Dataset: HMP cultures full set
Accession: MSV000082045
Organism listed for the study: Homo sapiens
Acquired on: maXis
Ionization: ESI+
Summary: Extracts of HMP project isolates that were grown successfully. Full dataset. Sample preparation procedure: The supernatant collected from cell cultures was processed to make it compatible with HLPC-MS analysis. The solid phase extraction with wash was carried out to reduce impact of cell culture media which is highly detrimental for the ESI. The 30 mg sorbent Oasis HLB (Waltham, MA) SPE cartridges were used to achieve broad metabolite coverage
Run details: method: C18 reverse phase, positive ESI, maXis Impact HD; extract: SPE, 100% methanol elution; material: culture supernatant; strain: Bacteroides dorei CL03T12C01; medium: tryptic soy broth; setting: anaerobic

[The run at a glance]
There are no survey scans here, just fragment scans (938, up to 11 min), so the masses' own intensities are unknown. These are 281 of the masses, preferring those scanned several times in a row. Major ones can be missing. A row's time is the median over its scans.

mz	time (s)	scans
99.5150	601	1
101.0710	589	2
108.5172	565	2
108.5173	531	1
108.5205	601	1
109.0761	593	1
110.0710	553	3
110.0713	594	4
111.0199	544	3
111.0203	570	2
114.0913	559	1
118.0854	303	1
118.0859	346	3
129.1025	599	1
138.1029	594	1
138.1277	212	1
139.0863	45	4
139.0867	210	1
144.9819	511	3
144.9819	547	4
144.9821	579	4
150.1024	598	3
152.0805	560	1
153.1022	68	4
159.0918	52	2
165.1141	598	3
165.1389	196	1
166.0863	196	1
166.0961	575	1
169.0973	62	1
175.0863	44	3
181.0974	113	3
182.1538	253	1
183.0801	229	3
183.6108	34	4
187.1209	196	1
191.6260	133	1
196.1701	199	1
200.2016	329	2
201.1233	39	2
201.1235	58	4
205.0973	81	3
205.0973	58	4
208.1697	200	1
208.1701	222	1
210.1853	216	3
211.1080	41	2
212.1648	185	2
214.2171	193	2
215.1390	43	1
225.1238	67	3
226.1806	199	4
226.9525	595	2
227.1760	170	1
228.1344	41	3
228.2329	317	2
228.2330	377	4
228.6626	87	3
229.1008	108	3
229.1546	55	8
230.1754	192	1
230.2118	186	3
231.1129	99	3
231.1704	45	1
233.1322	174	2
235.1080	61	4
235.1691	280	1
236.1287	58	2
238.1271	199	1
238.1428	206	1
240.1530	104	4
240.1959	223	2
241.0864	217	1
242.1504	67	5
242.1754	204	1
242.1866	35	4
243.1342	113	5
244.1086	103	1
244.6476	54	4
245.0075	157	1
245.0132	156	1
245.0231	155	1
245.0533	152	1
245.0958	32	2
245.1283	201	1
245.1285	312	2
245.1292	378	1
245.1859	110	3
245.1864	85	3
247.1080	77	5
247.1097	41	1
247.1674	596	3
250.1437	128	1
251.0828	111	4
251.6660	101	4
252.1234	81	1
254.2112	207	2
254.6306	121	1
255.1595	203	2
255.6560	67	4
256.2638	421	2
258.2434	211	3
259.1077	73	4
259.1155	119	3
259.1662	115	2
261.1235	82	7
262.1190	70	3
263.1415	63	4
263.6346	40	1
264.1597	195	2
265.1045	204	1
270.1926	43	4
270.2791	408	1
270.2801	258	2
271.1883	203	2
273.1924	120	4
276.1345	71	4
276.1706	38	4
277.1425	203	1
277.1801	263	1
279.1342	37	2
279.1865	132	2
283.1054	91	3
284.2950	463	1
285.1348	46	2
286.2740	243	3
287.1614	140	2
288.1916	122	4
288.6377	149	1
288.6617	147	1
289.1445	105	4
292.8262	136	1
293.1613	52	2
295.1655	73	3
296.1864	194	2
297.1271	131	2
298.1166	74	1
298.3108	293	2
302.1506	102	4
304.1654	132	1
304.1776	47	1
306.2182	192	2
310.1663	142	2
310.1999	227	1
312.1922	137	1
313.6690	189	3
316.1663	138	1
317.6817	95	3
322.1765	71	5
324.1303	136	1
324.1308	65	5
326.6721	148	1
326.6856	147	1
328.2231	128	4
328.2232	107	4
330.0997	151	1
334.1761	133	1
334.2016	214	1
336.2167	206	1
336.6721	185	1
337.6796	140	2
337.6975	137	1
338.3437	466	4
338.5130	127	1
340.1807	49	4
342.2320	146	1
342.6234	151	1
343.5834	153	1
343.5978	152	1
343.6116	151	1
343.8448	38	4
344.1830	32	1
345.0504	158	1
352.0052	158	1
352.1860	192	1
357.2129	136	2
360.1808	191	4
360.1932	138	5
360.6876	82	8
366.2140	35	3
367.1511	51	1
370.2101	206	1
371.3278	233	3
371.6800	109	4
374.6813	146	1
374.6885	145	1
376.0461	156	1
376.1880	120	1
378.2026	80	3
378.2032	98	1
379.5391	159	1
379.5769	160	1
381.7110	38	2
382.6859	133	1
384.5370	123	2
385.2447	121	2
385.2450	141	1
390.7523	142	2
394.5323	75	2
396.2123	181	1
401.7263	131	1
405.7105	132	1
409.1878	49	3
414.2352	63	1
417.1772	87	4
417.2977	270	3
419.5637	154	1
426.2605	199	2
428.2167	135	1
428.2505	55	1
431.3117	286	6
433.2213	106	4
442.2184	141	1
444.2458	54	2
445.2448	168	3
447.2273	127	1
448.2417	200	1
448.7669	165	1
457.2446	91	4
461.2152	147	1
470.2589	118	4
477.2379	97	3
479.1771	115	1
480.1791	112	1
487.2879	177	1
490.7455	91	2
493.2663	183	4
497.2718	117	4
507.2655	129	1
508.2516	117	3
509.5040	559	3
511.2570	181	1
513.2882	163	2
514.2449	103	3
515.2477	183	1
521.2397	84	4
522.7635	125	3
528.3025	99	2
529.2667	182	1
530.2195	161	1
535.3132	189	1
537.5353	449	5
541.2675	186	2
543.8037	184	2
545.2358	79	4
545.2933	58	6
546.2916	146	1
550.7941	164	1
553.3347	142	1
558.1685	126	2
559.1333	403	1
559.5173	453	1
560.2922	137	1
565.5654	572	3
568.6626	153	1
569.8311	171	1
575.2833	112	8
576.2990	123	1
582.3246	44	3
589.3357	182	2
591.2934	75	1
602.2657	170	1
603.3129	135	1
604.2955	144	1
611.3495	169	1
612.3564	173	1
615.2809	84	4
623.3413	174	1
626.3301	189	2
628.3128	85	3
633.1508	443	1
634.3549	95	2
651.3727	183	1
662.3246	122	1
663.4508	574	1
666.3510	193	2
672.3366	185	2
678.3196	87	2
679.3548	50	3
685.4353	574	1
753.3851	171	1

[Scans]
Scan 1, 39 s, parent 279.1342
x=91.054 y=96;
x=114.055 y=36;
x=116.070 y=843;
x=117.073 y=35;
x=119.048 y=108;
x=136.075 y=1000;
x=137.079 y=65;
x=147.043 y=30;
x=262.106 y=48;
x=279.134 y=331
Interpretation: Neutral formula C14H18N2O4 ([M+H]+); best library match tyrosyl-proline, SMILES NC(Cc1ccc(O)cc1)C(=O)N1CCCC1C(=O)O.
Annotated peaks:
279.134 C14H19N2O4+ precursor
262.106 C14H16NO4+ loss of NH3
147.043 C9H7O2+
136.075 C8H10NO+ tyrosine immonium
119.048 C8H7O+
116.070 C5H10NO2+
114.055 C5H8NO2+
91.054 C7H7+ benzyl/tropylium

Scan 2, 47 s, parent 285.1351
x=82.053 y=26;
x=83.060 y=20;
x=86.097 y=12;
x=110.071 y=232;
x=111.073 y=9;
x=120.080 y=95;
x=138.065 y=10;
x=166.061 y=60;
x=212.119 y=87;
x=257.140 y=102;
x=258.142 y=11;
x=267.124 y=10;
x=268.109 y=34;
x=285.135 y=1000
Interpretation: [M+H]+ of C15H16N4O2; probably CYCLO(-HIS-PHE), O=C1NC(Cc2cnc[nH]2)C(=O)NC1Cc1ccccc1 or a near isomer. Estimated probability 0.71. Likely class: Carboxylic acids and derivatives.
Annotated peaks:
285.135 C15H17N4O2+ precursor
268.109 C15H14N3O2+ loss of NH3
267.124 C15H15N4O+ loss of H2O
257.140 C14H17N4O+ loss of CO
212.119 C13H14N3+ loss of C2H3NO2
166.061 C7H8N3O2+
138.065 C6H8N3O+
120.080 C8H10N+
110.071 C5H8N3+
86.097 C5H12N+
83.060 C4H7N2+

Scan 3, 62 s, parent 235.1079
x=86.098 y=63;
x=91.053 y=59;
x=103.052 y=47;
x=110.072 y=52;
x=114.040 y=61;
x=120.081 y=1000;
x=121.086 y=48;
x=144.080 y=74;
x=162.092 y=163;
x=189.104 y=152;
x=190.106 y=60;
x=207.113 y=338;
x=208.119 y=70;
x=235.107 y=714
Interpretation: [M+H]+ of C12H14N2O3; probably CYCLO(-PHE-SER), O=C1NC(Cc2ccccc2)C(=O)NC1CO or a near isomer. Estimated probability 0.72. Likely class: Carboxylic acids and derivatives.
Annotated peaks:
235.107 C12H15N2O3+ precursor
207.113 C11H15N2O2+ loss of CO
144.080 C10H10N+ loss of C2H5NO3
120.081 C8H10N+
91.053 C7H7+

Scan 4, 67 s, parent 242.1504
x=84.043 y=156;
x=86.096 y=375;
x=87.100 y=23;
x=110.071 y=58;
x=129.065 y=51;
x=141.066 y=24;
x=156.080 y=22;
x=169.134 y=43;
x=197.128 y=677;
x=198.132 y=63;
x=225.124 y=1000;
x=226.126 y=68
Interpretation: Tentatively CC(C)CC1NC(=O)C(CCC(N)=O)NC1=O or a related isomer (C11H19N3O3, [M+H]+). Estimated probability 0.62. Likely class: Carboxylic acids and derivatives.
Annotated peaks:
225.124 C11H17N2O3+ loss of NH3
197.128 C10H17N2O2+ loss of CH3NO
169.134 C9H17N2O+ loss of C2H3NO2
129.065 C5H9N2O2+
110.071 C5H8N3+
86.096 C5H12N+
84.043 C4H6NO+

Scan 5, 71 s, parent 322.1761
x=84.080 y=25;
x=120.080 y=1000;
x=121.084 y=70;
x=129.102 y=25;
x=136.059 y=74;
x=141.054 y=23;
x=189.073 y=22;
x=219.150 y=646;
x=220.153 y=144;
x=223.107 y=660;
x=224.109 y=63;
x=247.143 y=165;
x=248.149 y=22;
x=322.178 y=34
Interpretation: [M+H]+ of C16H23N3O4; probably Val-Phe-Gly, CC(C)C(N)C(=O)NC(Cc1ccccc1)C(=O)NCC(=O)O or a near isomer. Estimated probability 0.79. Likely class: Polypeptides.
Annotated peaks:
322.178 C16H24N3O4+ precursor
247.143 C14H19N2O2+ loss of C2H5NO2
223.107 C11H15N2O3+ loss of C5H9NO
219.150 C13H19N2O+
136.059 C4H10NO4+
120.080 C8H10N+

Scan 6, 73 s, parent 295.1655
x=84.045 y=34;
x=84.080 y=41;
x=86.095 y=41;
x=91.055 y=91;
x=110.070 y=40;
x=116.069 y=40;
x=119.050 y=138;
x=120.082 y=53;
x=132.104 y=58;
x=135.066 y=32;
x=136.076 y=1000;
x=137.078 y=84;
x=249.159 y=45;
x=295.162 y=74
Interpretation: Tentative: H-Tyr-Leu-OH (C15H22N2O4, [M+H]+), CC(C)CC(NC(=O)C(N)Cc1ccc(O)cc1)C(=O)O, or a close isomer. Could also be H-Tyr-Ile-OH (CCC(C)C(NC(=O)C(N)Cc1ccc(O)cc1)C(=O)O).
Annotated peaks:
295.162 C15H23N2O4+ precursor
249.159 C14H21N2O2+ loss of CH2O2
136.076 C8H10NO+
119.050 C8H7O+
91.055 C7H7+
84.080 C5H10N+
84.045 C4H6NO+

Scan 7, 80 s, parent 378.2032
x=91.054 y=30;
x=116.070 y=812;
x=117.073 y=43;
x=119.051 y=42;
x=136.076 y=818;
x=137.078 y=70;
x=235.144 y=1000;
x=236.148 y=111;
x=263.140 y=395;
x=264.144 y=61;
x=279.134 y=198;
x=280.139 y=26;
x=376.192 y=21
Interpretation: [M+H]+ of C19H27N3O5; probably Tyr-Val-Pro, CC(C)C(NC(=O)C(N)Cc1ccc(O)cc1)C(=O)N1CCCC1C(=O)O or a near isomer. Estimated probability 0.70.
Annotated peaks:
279.134 C14H19N2O4+ loss of C5H9NO
263.140 C14H19N2O3+
235.144 C13H19N2O2+
136.076 C8H10NO+
116.070 C5H10NO2+

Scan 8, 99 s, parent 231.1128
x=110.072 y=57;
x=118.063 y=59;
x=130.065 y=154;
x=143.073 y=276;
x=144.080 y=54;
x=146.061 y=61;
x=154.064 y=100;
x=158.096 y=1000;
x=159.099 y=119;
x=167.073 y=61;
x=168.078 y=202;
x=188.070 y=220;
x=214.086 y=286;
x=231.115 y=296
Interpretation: Formula C13H14N2O2, ion [M+H]+. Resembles Tetrahydroharman-3-carboxylic acid (CC1NC(C(=O)O)Cc2c1[nH]c1ccccc21) but not peak for peak; possibly an isomer. (Alkaloids and derivatives / Harmala alkaloids).
Annotated peaks:
231.115 C13H15N2O2+ precursor
214.086 C13H12NO2+ loss of NH3
188.070 C11H10NO2+ loss of C2H5N
158.096 C11H12N+ loss of C2H3NO2
154.064 C11H8N+ loss of C2H7NO2
144.080 C10H10N+ loss of C3H5NO2
143.073 C10H9N+•
130.065 C9H8N+

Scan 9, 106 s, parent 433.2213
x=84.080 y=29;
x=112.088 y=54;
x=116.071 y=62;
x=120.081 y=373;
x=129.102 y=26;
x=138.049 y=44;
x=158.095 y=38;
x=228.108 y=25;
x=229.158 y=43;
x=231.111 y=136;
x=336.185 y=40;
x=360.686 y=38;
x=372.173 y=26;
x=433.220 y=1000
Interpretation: Tentatively PyroGlu-Phe-Arg, NC(N)=NCCCC(NC(=O)C(Cc1ccccc1)NC(=O)C1CCC(=O)N1)C(=O)O or a related isomer (C20H28N6O5, [M+H]+). A better scan would help confirm this. Estimated probability 0.59.
Annotated peaks:
433.220 C20H29N6O5+ precursor
229.158 C16H21O+
228.108 C8H14N5O3+
158.095 C11H12N+
129.102 C6H13N2O+
120.081 C8H10N+
116.071 C5H10NO2+
84.080 C5H10N+

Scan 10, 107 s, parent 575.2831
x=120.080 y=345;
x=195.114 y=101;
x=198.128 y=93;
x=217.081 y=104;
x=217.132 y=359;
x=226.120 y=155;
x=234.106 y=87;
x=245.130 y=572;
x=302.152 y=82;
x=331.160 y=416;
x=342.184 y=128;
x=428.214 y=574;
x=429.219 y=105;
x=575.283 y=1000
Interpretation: [M+H]+ of C27H38N6O8; probably NC(=O)CCC(NC(=O)C1CCCN1C(=O)C1CCCN1C(=O)C(N)Cc1ccccc1)C(=O)NC(CO)C(=O)O or a near isomer. Estimated probability 0.74. Likely class: Polypeptides.
Annotated peaks:
575.283 C27H39N6O8+ precursor
331.160 C13H23N4O6+
302.152 C21H20NO+
245.130 C19H17+
217.132 C13H17N2O+
198.128 C14H16N+
120.080 C8H10N+

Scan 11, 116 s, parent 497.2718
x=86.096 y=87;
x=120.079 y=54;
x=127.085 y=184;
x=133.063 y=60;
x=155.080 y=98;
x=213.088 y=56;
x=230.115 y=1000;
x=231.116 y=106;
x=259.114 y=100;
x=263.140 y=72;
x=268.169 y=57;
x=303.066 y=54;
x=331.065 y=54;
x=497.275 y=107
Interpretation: Tentatively CCC(C)C(NC(=O)C1CCCN1C(=O)CN)C(=O)N1CCCC1C(=O)NC(CC(N)=O)C(=O)O or a related isomer (C22H36N6O7, [M+H]+). Estimated probability 0.52. Likely class: Polypeptides.
Annotated peaks:
497.275 C22H37N6O7+ precursor
303.066 C8H11N6O7+
268.169 C18H22NO+
263.140 C14H19N2O3+
259.114 C8H15N6O4+
155.080 C7H11N2O2+
86.096 C5H12N+

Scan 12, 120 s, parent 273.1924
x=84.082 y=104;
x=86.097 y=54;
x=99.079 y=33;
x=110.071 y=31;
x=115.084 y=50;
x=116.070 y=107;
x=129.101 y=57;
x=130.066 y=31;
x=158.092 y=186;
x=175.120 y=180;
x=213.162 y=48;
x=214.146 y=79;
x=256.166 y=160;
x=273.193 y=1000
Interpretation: C12H24N4O3, [M+H]+: Arg-C6:0 or an isomer (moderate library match). CCCCCC(=O)NC(CCCN=C(N)N)C(=O)O.
Annotated peaks:
273.193 C12H25N4O3+ precursor
256.166 C12H22N3O3+ loss of NH3
158.092 C6H12N3O2+
116.070 C5H10NO2+
110.071 C5H8N3+
86.097 C5H12N+
84.082 C5H10N+

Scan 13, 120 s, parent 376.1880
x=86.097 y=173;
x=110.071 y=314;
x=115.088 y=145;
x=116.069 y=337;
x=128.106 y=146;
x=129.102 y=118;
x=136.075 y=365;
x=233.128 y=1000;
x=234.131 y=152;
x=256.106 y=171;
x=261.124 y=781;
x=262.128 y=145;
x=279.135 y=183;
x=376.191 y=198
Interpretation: Tentatively Pro-Tyr-Pro, O=C(NC(Cc1ccc(O)cc1)C(=O)N1CCCC1C(=O)O)C1CCCN1 or a related isomer (C19H25N3O5, [M+H]+). A better scan would help confirm this. Estimated probability 0.54.
Annotated peaks:
261.124 C14H17N2O3+
256.106 C14H14N3O2+
233.128 C13H17N2O2+
136.075 C8H10NO+
129.102 C6H13N2O+
128.106 C7H14NO+
116.069 C5H10NO2+
110.071 C5H8N3+
86.097 C5H12N+

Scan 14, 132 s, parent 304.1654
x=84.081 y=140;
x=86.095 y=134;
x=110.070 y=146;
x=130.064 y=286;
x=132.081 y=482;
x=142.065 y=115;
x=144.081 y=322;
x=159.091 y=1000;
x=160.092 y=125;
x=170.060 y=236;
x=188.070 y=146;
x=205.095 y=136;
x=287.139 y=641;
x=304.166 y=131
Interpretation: Tentatively tryptophylvaline, CC(C)C(NC(=O)C(N)Cc1c[nH]c2ccccc12)C(=O)O or a related isomer (C16H21N3O3, [M+H]+). Estimated probability 0.56. Likely class: Carboxylic acids and derivatives.
Annotated peaks:
304.166 C16H22N3O3+ precursor
287.139 C16H19N2O3+ loss of NH3
188.070 C11H10NO2+
170.060 C11H8NO+
159.091 C10H11N2+
144.081 C10H10N+
142.065 C10H8N+
132.081 C9H10N+
130.064 C9H8N+
110.070 C5H8N3+
86.095 C5H12N+
84.081 C5H10N+

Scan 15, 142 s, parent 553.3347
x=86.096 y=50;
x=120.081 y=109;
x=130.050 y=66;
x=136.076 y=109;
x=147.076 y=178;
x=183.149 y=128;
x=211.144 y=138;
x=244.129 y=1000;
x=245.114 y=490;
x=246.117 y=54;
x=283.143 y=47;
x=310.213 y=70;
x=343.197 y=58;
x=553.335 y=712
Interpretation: Tentatively CC(C)CC(N)C(=O)N1CCCC1C(=O)NC(C(=O)N1CCCC1C(=O)NC(CCC(N)=O)C(=O)O)C(C)C or a related isomer (C26H44N6O7, [M+H]+). Estimated probability 0.58.
Annotated peaks:
553.335 C26H45N6O7+ precursor
343.197 C15H27N4O5+
310.213 C16H28N3O3+
283.143 C17H19N2O2+
244.129 C10H18N3O4+
211.144 C11H19N2O2+
183.149 C10H19N2O+
147.076 C5H11N2O3+
136.076 C8H10NO+
130.050 C5H8NO3+
120.081 C8H10N+
86.096 C5H12N+

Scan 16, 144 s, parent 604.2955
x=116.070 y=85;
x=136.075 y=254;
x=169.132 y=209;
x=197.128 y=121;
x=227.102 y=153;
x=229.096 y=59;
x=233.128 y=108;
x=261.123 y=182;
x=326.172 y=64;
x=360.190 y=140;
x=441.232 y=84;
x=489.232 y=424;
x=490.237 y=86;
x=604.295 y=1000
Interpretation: [M+H]+ of C29H41N5O9; probably beta-casochemotide-1, CC(C)C(NC(=O)C1CCCN1C(=O)C(N)Cc1ccc(O)cc1)C(=O)NC(CCC(=O)O)C(=O)N1CCCC1C(=O)O or a near isomer. Estimated probability 0.70.
Annotated peaks:
604.295 C29H42N5O9+ precursor
489.232 C24H33N4O7+
441.232 C20H33N4O7+
360.190 C19H26N3O4+
261.123 C14H17N2O3+
233.128 C13H17N2O2+
229.096 C13H13N2O2+
227.102 C10H15N2O4+
197.128 C10H17N2O2+
169.132 C9H17N2O+
136.075 C8H10NO+
116.070 C5H10NO2+

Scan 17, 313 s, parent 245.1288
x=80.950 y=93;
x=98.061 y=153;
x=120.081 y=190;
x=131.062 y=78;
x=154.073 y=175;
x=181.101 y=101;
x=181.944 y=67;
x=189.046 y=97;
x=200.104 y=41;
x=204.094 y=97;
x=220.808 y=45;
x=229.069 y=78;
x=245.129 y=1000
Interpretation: Tentatively cyclo(L-Phe-D-Pro), O=C1NC(Cc2ccccc2)C(=O)N2CCCC12 or a related isomer (C14H16N2O2, [M+H]+).

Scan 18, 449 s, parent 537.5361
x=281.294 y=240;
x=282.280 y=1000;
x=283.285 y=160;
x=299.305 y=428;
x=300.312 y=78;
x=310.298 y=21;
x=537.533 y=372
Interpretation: Tentatively N-[2-(hexadecanoylamino)ethyl]hexadecanamide, CCCCCCCCCCCCCCCC(=O)NCCNC(=O)CCCCCCCCCCCCCCC or a related isomer (C34H68N2O2, [M+H]+). Estimated probability 0.68. Likely class: Fatty Acyls.
Annotated peaks:
537.533 C34H69N2O2+ precursor
299.305 C18H39N2O+
282.280 C18H36NO+
281.294 C18H37N2+

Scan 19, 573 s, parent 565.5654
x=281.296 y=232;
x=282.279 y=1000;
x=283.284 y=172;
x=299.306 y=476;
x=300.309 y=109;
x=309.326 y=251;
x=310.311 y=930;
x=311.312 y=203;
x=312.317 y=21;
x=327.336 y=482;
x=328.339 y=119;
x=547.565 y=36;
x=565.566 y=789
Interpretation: [M+H]+ of C36H72N2O2; probably N-[2-(hexadecanoylamino)ethyl]octadecanamide, CCCCCCCCCCCCCCCCCC(=O)NCCNC(=O)CCCCCCCCCCCCCCC or a near isomer. Estimated probability 0.73. Likely class: Fatty Acyls.
Annotated peaks:
565.566 C36H73N2O2+ precursor
327.336 C20H43N2O+
310.311 C20H40NO+
309.326 C20H41N2+
299.306 C18H39N2O+
282.279 C18H36NO+
281.296 C18H37N2+

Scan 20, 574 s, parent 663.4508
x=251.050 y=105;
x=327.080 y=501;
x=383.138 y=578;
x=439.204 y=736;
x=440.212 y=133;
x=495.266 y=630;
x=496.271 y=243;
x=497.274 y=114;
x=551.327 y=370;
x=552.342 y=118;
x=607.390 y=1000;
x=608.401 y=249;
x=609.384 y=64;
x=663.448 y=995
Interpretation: Formula C42H63O4P, ion [M+H]+. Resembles Tris(2,4-di-tert-butylphenyl)phosphate (CC(C)(C)c1ccc(OP(=O)(Oc2ccc(C(C)(C)C)cc2C(C)(C)C)Oc2ccc(C(C)(C)C)cc2C(C)(C)C)c(C(C)(C)C)c1) but not peak for peak; possibly an isomer. Compound class: Organic acids and derivatives > Organic phosphoric acids and derivatives.
Annotated peaks:
663.448 C42H64O4P+ precursor
608.401 C38H57O4P+•
607.390 C38H56O4P+ loss of C4H8
551.327 C34H48O4P+
495.266 C30H40O4P+
440.212 C26H33O4P+•
439.204 C26H32O4P+
383.138 C22H24O4P+

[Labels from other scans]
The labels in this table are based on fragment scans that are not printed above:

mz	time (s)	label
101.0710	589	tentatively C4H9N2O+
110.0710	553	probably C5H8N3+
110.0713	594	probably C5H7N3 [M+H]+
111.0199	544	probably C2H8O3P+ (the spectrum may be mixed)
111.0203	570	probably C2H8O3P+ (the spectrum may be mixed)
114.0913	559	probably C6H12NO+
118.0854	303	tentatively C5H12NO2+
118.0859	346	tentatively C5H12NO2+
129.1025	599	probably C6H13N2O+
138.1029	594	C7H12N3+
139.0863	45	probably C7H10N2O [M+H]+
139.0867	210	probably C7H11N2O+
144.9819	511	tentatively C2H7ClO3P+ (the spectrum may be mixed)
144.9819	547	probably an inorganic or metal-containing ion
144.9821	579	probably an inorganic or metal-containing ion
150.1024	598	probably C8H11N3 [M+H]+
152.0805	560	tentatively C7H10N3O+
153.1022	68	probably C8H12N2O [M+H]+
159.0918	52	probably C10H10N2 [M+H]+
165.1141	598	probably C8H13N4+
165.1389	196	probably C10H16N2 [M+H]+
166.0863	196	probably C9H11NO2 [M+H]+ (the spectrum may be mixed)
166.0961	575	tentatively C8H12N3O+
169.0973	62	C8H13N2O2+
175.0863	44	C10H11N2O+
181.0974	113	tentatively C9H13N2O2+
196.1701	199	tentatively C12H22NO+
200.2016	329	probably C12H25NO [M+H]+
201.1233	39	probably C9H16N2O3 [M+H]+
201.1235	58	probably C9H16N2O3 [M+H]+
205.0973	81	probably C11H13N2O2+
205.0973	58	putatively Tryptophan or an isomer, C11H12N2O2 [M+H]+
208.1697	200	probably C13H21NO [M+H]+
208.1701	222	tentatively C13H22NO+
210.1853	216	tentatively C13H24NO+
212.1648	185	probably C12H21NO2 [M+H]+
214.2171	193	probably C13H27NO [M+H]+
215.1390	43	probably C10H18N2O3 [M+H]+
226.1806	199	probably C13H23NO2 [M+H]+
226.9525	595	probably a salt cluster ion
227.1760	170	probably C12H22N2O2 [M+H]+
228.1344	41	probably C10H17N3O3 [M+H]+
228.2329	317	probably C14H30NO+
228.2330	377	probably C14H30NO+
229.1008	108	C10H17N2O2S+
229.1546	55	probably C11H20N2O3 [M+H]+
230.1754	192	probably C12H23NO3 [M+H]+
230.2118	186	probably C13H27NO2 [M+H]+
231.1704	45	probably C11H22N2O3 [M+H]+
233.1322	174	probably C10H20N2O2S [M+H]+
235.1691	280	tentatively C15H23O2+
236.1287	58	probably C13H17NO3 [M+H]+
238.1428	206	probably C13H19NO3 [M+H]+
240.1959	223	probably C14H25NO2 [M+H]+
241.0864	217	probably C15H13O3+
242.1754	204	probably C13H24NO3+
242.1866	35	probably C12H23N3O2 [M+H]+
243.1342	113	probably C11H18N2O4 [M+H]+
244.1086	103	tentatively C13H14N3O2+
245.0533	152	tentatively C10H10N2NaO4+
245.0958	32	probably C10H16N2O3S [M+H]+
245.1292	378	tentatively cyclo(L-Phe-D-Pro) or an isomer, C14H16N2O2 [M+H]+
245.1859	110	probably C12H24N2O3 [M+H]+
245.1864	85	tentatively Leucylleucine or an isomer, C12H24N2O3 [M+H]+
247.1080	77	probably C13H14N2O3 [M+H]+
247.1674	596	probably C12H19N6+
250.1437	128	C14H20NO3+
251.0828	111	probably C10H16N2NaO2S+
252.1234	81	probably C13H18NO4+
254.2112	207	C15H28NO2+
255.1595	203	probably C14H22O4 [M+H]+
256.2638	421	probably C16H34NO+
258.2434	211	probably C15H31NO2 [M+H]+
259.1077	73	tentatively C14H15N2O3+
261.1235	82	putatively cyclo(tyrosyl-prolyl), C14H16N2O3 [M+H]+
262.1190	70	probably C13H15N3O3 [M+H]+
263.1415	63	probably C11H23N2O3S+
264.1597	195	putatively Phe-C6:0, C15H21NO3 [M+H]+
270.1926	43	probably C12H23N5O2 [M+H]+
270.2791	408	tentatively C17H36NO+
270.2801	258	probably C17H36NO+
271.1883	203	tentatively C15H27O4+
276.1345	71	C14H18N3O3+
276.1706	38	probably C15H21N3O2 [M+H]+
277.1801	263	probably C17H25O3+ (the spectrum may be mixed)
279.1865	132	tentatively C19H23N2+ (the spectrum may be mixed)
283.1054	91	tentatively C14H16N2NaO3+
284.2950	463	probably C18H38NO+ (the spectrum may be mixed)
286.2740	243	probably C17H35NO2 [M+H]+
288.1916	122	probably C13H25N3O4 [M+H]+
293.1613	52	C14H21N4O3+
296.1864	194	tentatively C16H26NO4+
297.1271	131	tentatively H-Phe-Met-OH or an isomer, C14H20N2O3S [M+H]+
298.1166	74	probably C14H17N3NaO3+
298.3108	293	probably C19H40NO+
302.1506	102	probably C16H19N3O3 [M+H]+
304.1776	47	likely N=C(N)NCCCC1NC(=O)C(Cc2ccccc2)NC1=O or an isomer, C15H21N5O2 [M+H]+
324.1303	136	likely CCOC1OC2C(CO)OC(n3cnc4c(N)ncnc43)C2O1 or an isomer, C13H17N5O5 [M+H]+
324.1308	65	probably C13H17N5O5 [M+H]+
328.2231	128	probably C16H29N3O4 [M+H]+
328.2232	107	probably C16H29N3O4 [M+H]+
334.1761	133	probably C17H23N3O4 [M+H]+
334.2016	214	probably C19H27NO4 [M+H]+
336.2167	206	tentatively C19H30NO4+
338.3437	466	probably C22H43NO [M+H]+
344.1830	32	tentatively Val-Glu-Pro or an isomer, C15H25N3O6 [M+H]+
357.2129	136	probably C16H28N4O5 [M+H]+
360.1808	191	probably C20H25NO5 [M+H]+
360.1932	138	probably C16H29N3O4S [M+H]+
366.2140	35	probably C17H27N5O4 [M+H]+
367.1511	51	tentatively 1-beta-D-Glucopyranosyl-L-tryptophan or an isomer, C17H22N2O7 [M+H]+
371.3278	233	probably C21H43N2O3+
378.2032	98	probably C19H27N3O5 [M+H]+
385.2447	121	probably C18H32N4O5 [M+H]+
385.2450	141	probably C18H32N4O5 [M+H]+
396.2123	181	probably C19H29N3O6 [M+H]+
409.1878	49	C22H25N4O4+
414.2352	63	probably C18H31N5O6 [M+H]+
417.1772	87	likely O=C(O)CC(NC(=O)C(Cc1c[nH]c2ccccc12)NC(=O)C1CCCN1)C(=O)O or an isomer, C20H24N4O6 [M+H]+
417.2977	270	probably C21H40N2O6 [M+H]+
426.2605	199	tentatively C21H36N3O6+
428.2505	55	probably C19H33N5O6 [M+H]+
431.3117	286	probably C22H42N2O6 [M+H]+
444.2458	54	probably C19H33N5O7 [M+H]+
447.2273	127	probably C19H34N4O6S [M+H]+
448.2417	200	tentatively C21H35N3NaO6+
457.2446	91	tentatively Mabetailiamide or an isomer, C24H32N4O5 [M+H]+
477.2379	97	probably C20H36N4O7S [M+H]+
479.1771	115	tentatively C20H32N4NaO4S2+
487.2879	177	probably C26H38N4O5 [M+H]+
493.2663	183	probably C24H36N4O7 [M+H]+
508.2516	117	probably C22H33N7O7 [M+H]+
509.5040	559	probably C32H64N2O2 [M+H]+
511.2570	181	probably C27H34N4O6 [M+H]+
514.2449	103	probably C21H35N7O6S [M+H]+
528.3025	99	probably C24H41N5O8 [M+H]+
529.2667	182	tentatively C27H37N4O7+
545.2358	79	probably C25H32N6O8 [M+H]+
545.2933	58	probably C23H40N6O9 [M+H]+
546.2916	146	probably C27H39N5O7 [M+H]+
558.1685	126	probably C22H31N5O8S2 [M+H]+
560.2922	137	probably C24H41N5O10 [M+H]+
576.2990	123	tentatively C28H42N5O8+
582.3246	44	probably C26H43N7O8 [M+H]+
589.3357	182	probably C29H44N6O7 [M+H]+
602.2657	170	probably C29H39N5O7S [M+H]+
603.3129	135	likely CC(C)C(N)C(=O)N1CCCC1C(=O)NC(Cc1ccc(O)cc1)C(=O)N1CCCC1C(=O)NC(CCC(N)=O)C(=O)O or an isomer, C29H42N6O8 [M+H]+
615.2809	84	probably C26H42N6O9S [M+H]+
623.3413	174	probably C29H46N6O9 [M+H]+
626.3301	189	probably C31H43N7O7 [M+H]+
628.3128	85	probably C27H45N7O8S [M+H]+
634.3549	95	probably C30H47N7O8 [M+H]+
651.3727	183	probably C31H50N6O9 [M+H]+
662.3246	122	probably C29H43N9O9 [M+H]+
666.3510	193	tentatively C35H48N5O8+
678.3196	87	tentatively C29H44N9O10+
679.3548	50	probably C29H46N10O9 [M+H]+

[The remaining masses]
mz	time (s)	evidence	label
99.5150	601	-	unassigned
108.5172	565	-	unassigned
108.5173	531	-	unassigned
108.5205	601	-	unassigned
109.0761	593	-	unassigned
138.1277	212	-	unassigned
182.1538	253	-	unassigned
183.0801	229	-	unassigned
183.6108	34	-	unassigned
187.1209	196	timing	probably [M+Na]+ of the molecule that gives 165.1389 (C10H16N2)
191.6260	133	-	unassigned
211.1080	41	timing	probably [M+H-NH3]+ of the molecule that gives 228.1344 (C10H17N3O3)
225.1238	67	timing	probably [M+H-NH3]+ of the molecule that gives 242.1504 (tentatively CC(C)CC1NC(=O)C(CCC(N)=O)NC1=O or an isomer)
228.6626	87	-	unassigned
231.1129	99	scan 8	tentatively Tetrahydroharman-3-carboxylic acid or an isomer, C13H14N2O2 [M+H]+
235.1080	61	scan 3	likely CYCLO(-PHE-SER) or an isomer, C12H14N2O3 [M+H]+
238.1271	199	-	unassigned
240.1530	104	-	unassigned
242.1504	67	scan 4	tentatively CC(C)CC1NC(=O)C(CCC(N)=O)NC1=O or an isomer, C11H19N3O3 [M+H]+
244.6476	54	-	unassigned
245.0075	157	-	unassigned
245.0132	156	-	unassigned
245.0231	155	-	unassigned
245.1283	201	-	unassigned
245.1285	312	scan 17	tentatively cyclo(L-Phe-D-Pro) or an isomer, C14H16N2O2 [M+H]+
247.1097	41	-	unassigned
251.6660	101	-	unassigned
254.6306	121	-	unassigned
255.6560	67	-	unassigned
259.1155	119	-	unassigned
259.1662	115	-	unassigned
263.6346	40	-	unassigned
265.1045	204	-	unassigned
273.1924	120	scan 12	tentatively Arg-C6:0 or an isomer, C12H24N4O3 [M+H]+
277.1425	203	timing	probably [M+Na]+ of the molecule that gives 255.1595 (C14H22O4)
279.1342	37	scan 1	putatively tyrosyl-proline, C14H18N2O4 [M+H]+
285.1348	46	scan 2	likely CYCLO(-HIS-PHE) or an isomer, C15H16N4O2 [M+H]+
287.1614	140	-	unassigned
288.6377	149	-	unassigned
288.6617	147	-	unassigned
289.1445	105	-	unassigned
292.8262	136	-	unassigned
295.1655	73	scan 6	tentatively H-Tyr-Leu-OH or an isomer, C15H22N2O4 [M+H]+
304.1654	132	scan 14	tentatively tryptophylvaline or an isomer, C16H21N3O3 [M+H]+
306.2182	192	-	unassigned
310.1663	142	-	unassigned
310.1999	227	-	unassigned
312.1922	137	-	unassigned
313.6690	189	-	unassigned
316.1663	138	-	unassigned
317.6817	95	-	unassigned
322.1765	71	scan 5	likely Val-Phe-Gly or an isomer, C16H23N3O4 [M+H]+
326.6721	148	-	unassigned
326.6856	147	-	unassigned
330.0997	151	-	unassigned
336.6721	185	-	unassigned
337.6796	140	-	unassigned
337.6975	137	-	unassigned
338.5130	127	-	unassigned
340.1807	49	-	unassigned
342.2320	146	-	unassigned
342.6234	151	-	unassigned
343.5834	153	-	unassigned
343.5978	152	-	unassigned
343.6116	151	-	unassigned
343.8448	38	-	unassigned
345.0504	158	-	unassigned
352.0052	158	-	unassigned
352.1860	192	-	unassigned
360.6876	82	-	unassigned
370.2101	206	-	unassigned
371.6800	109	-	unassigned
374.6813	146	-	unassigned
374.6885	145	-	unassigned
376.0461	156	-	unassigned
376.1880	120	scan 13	tentatively Pro-Tyr-Pro or an isomer, C19H25N3O5 [M+H]+
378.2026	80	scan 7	likely Tyr-Val-Pro or an isomer, C19H27N3O5 [M+H]+
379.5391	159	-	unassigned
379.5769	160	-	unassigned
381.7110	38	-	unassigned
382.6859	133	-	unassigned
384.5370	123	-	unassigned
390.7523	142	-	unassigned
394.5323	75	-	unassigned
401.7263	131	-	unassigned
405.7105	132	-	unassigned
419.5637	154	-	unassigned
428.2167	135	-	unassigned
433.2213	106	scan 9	tentatively PyroGlu-Phe-Arg or an isomer, C20H28N6O5 [M+H]+
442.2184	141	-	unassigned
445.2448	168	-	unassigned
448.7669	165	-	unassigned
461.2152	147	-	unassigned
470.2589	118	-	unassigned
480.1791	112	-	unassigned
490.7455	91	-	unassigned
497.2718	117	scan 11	tentatively CCC(C)C(NC(=O)C1CCCN1C(=O)CN)C(=O)N1CCCC1C(=O)NC(CC(N)=O)C(=O)O or an isomer, C22H36N6O7 [M+H]+
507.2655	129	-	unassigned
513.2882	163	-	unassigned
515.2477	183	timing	probably [M+Na]+ of the molecule that gives 493.2663 (C24H36N4O7)
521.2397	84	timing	probably [2M+H]+ of the molecule that gives 261.1235 (putatively cyclo(tyrosyl-prolyl))
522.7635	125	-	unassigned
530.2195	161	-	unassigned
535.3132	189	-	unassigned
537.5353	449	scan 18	tentatively N-[2-(hexadecanoylamino)ethyl]hexadecanamide or an isomer, C34H68N2O2 [M+H]+, usually a lab contaminant
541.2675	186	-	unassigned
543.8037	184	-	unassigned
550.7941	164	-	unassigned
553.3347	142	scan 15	tentatively CC(C)CC(N)C(=O)N1CCCC1C(=O)NC(C(=O)N1CCCC1C(=O)NC(CCC(N)=O)C(=O)O)C(C)C or an isomer, C26H44N6O7 [M+H]+
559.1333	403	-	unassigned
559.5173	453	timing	probably [M+Na]+ of the molecule that gives 537.5353 (tentatively N-[2-(hexadecanoylamino)ethyl]hexadecanamide or an isomer), usually a lab contaminant
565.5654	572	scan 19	likely N-[2-(hexadecanoylamino)ethyl]octadecanamide or an isomer, C36H72N2O2 [M+H]+, usually a lab contaminant
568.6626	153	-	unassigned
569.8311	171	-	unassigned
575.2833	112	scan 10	likely NC(=O)CCC(NC(=O)C1CCCN1C(=O)C1CCCN1C(=O)C(N)Cc1ccccc1)C(=O)NC(CO)C(=O)O or an isomer, C27H38N6O8 [M+H]+
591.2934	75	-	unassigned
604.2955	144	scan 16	likely beta-casochemotide-1 or an isomer, C29H41N5O9 [M+H]+
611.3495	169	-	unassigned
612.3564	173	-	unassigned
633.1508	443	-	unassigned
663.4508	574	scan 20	tentatively Tris(2,4-di-tert-butylphenyl)phosphate or an isomer, C42H63O4P [M+H]+, usually a lab contaminant
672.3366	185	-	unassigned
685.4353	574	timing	probably [M+Na]+ of the molecule that gives 663.4508 (tentatively Tris(2,4-di-tert-butylphenyl)phosphate or an isomer), usually a lab contaminant
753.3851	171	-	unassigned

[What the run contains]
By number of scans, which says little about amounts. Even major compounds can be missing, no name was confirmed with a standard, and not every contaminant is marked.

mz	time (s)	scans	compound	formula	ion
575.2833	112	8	likely NC(=O)CCC(NC(=O)C1CCCN1C(=O)C1CCCN1C(=O)C(N)Cc1ccccc1)C(=O)NC(CO)C(=O)O or an isomer	C27H38N6O8	[M+H]+
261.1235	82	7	putatively cyclo(tyrosyl-prolyl)	C14H16N2O3	[M+H]+
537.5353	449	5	tentatively N-[2-(hexadecanoylamino)ethyl]hexadecanamide or an isomer, usually a lab contaminant	C34H68N2O2	[M+H]+
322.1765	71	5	likely Val-Phe-Gly or an isomer	C16H23N3O4	[M+H]+
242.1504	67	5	tentatively CC(C)CC1NC(=O)C(CCC(N)=O)NC1=O or an isomer	C11H19N3O3	[M+H]+
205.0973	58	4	putatively Tryptophan or an isomer	C11H12N2O2	[M+H]+
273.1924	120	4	tentatively Arg-C6:0 or an isomer	C12H24N4O3	[M+H]+
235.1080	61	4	likely CYCLO(-PHE-SER) or an isomer	C12H14N2O3	[M+H]+
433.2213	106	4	tentatively PyroGlu-Phe-Arg or an isomer	C20H28N6O5	[M+H]+
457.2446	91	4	tentatively Mabetailiamide or an isomer	C24H32N4O5	[M+H]+
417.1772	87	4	likely O=C(O)CC(NC(=O)C(Cc1c[nH]c2ccccc12)NC(=O)C1CCCN1)C(=O)O or an isomer	C20H24N4O6	[M+H]+
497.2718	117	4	tentatively CCC(C)C(NC(=O)C1CCCN1C(=O)CN)C(=O)N1CCCC1C(=O)NC(CC(N)=O)C(=O)O or an isomer	C22H36N6O7	[M+H]+
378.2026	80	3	likely Tyr-Val-Pro or an isomer	C19H27N3O5	[M+H]+
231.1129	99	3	tentatively Tetrahydroharman-3-carboxylic acid or an isomer	C13H14N2O2	[M+H]+
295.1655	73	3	tentatively H-Tyr-Leu-OH or an isomer	C15H22N2O4	[M+H]+
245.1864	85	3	tentatively Leucylleucine or an isomer	C12H24N2O3	[M+H]+
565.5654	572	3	likely N-[2-(hexadecanoylamino)ethyl]octadecanamide or an isomer, usually a lab contaminant	C36H72N2O2	[M+H]+
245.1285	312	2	tentatively cyclo(L-Phe-D-Pro) or an isomer	C14H16N2O2	[M+H]+
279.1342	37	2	putatively tyrosyl-proline	C14H18N2O4	[M+H]+
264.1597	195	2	putatively Phe-C6:0	C15H21NO3	[M+H]+
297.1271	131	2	tentatively H-Phe-Met-OH or an isomer	C14H20N2O3S	[M+H]+
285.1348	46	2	likely CYCLO(-HIS-PHE) or an isomer	C15H16N4O2	[M+H]+
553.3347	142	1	tentatively CC(C)CC(N)C(=O)N1CCCC1C(=O)NC(C(=O)N1CCCC1C(=O)NC(CCC(N)=O)C(=O)O)C(C)C or an isomer	C26H44N6O7	[M+H]+
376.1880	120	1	tentatively Pro-Tyr-Pro or an isomer	C19H25N3O5	[M+H]+
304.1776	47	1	likely N=C(N)NCCCC1NC(=O)C(Cc2ccccc2)NC1=O or an isomer	C15H21N5O2	[M+H]+
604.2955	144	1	likely beta-casochemotide-1 or an isomer	C29H41N5O9	[M+H]+
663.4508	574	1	tentatively Tris(2,4-di-tert-butylphenyl)phosphate or an isomer, usually a lab contaminant	C42H63O4P	[M+H]+
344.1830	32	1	tentatively Val-Glu-Pro or an isomer	C15H25N3O6	[M+H]+
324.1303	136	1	likely CCOC1OC2C(CO)OC(n3cnc4c(N)ncnc43)C2O1 or an isomer	C13H17N5O5	[M+H]+
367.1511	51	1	tentatively 1-beta-D-Glucopyranosyl-L-tryptophan or an isomer	C17H22N2O7	[M+H]+
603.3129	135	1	likely CC(C)C(N)C(=O)N1CCCC1C(=O)NC(Cc1ccc(O)cc1)C(=O)N1CCCC1C(=O)NC(CCC(N)=O)C(=O)O or an isomer	C29H42N6O8	[M+H]+
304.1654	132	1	tentatively tryptophylvaline or an isomer	C16H21N3O3	[M+H]+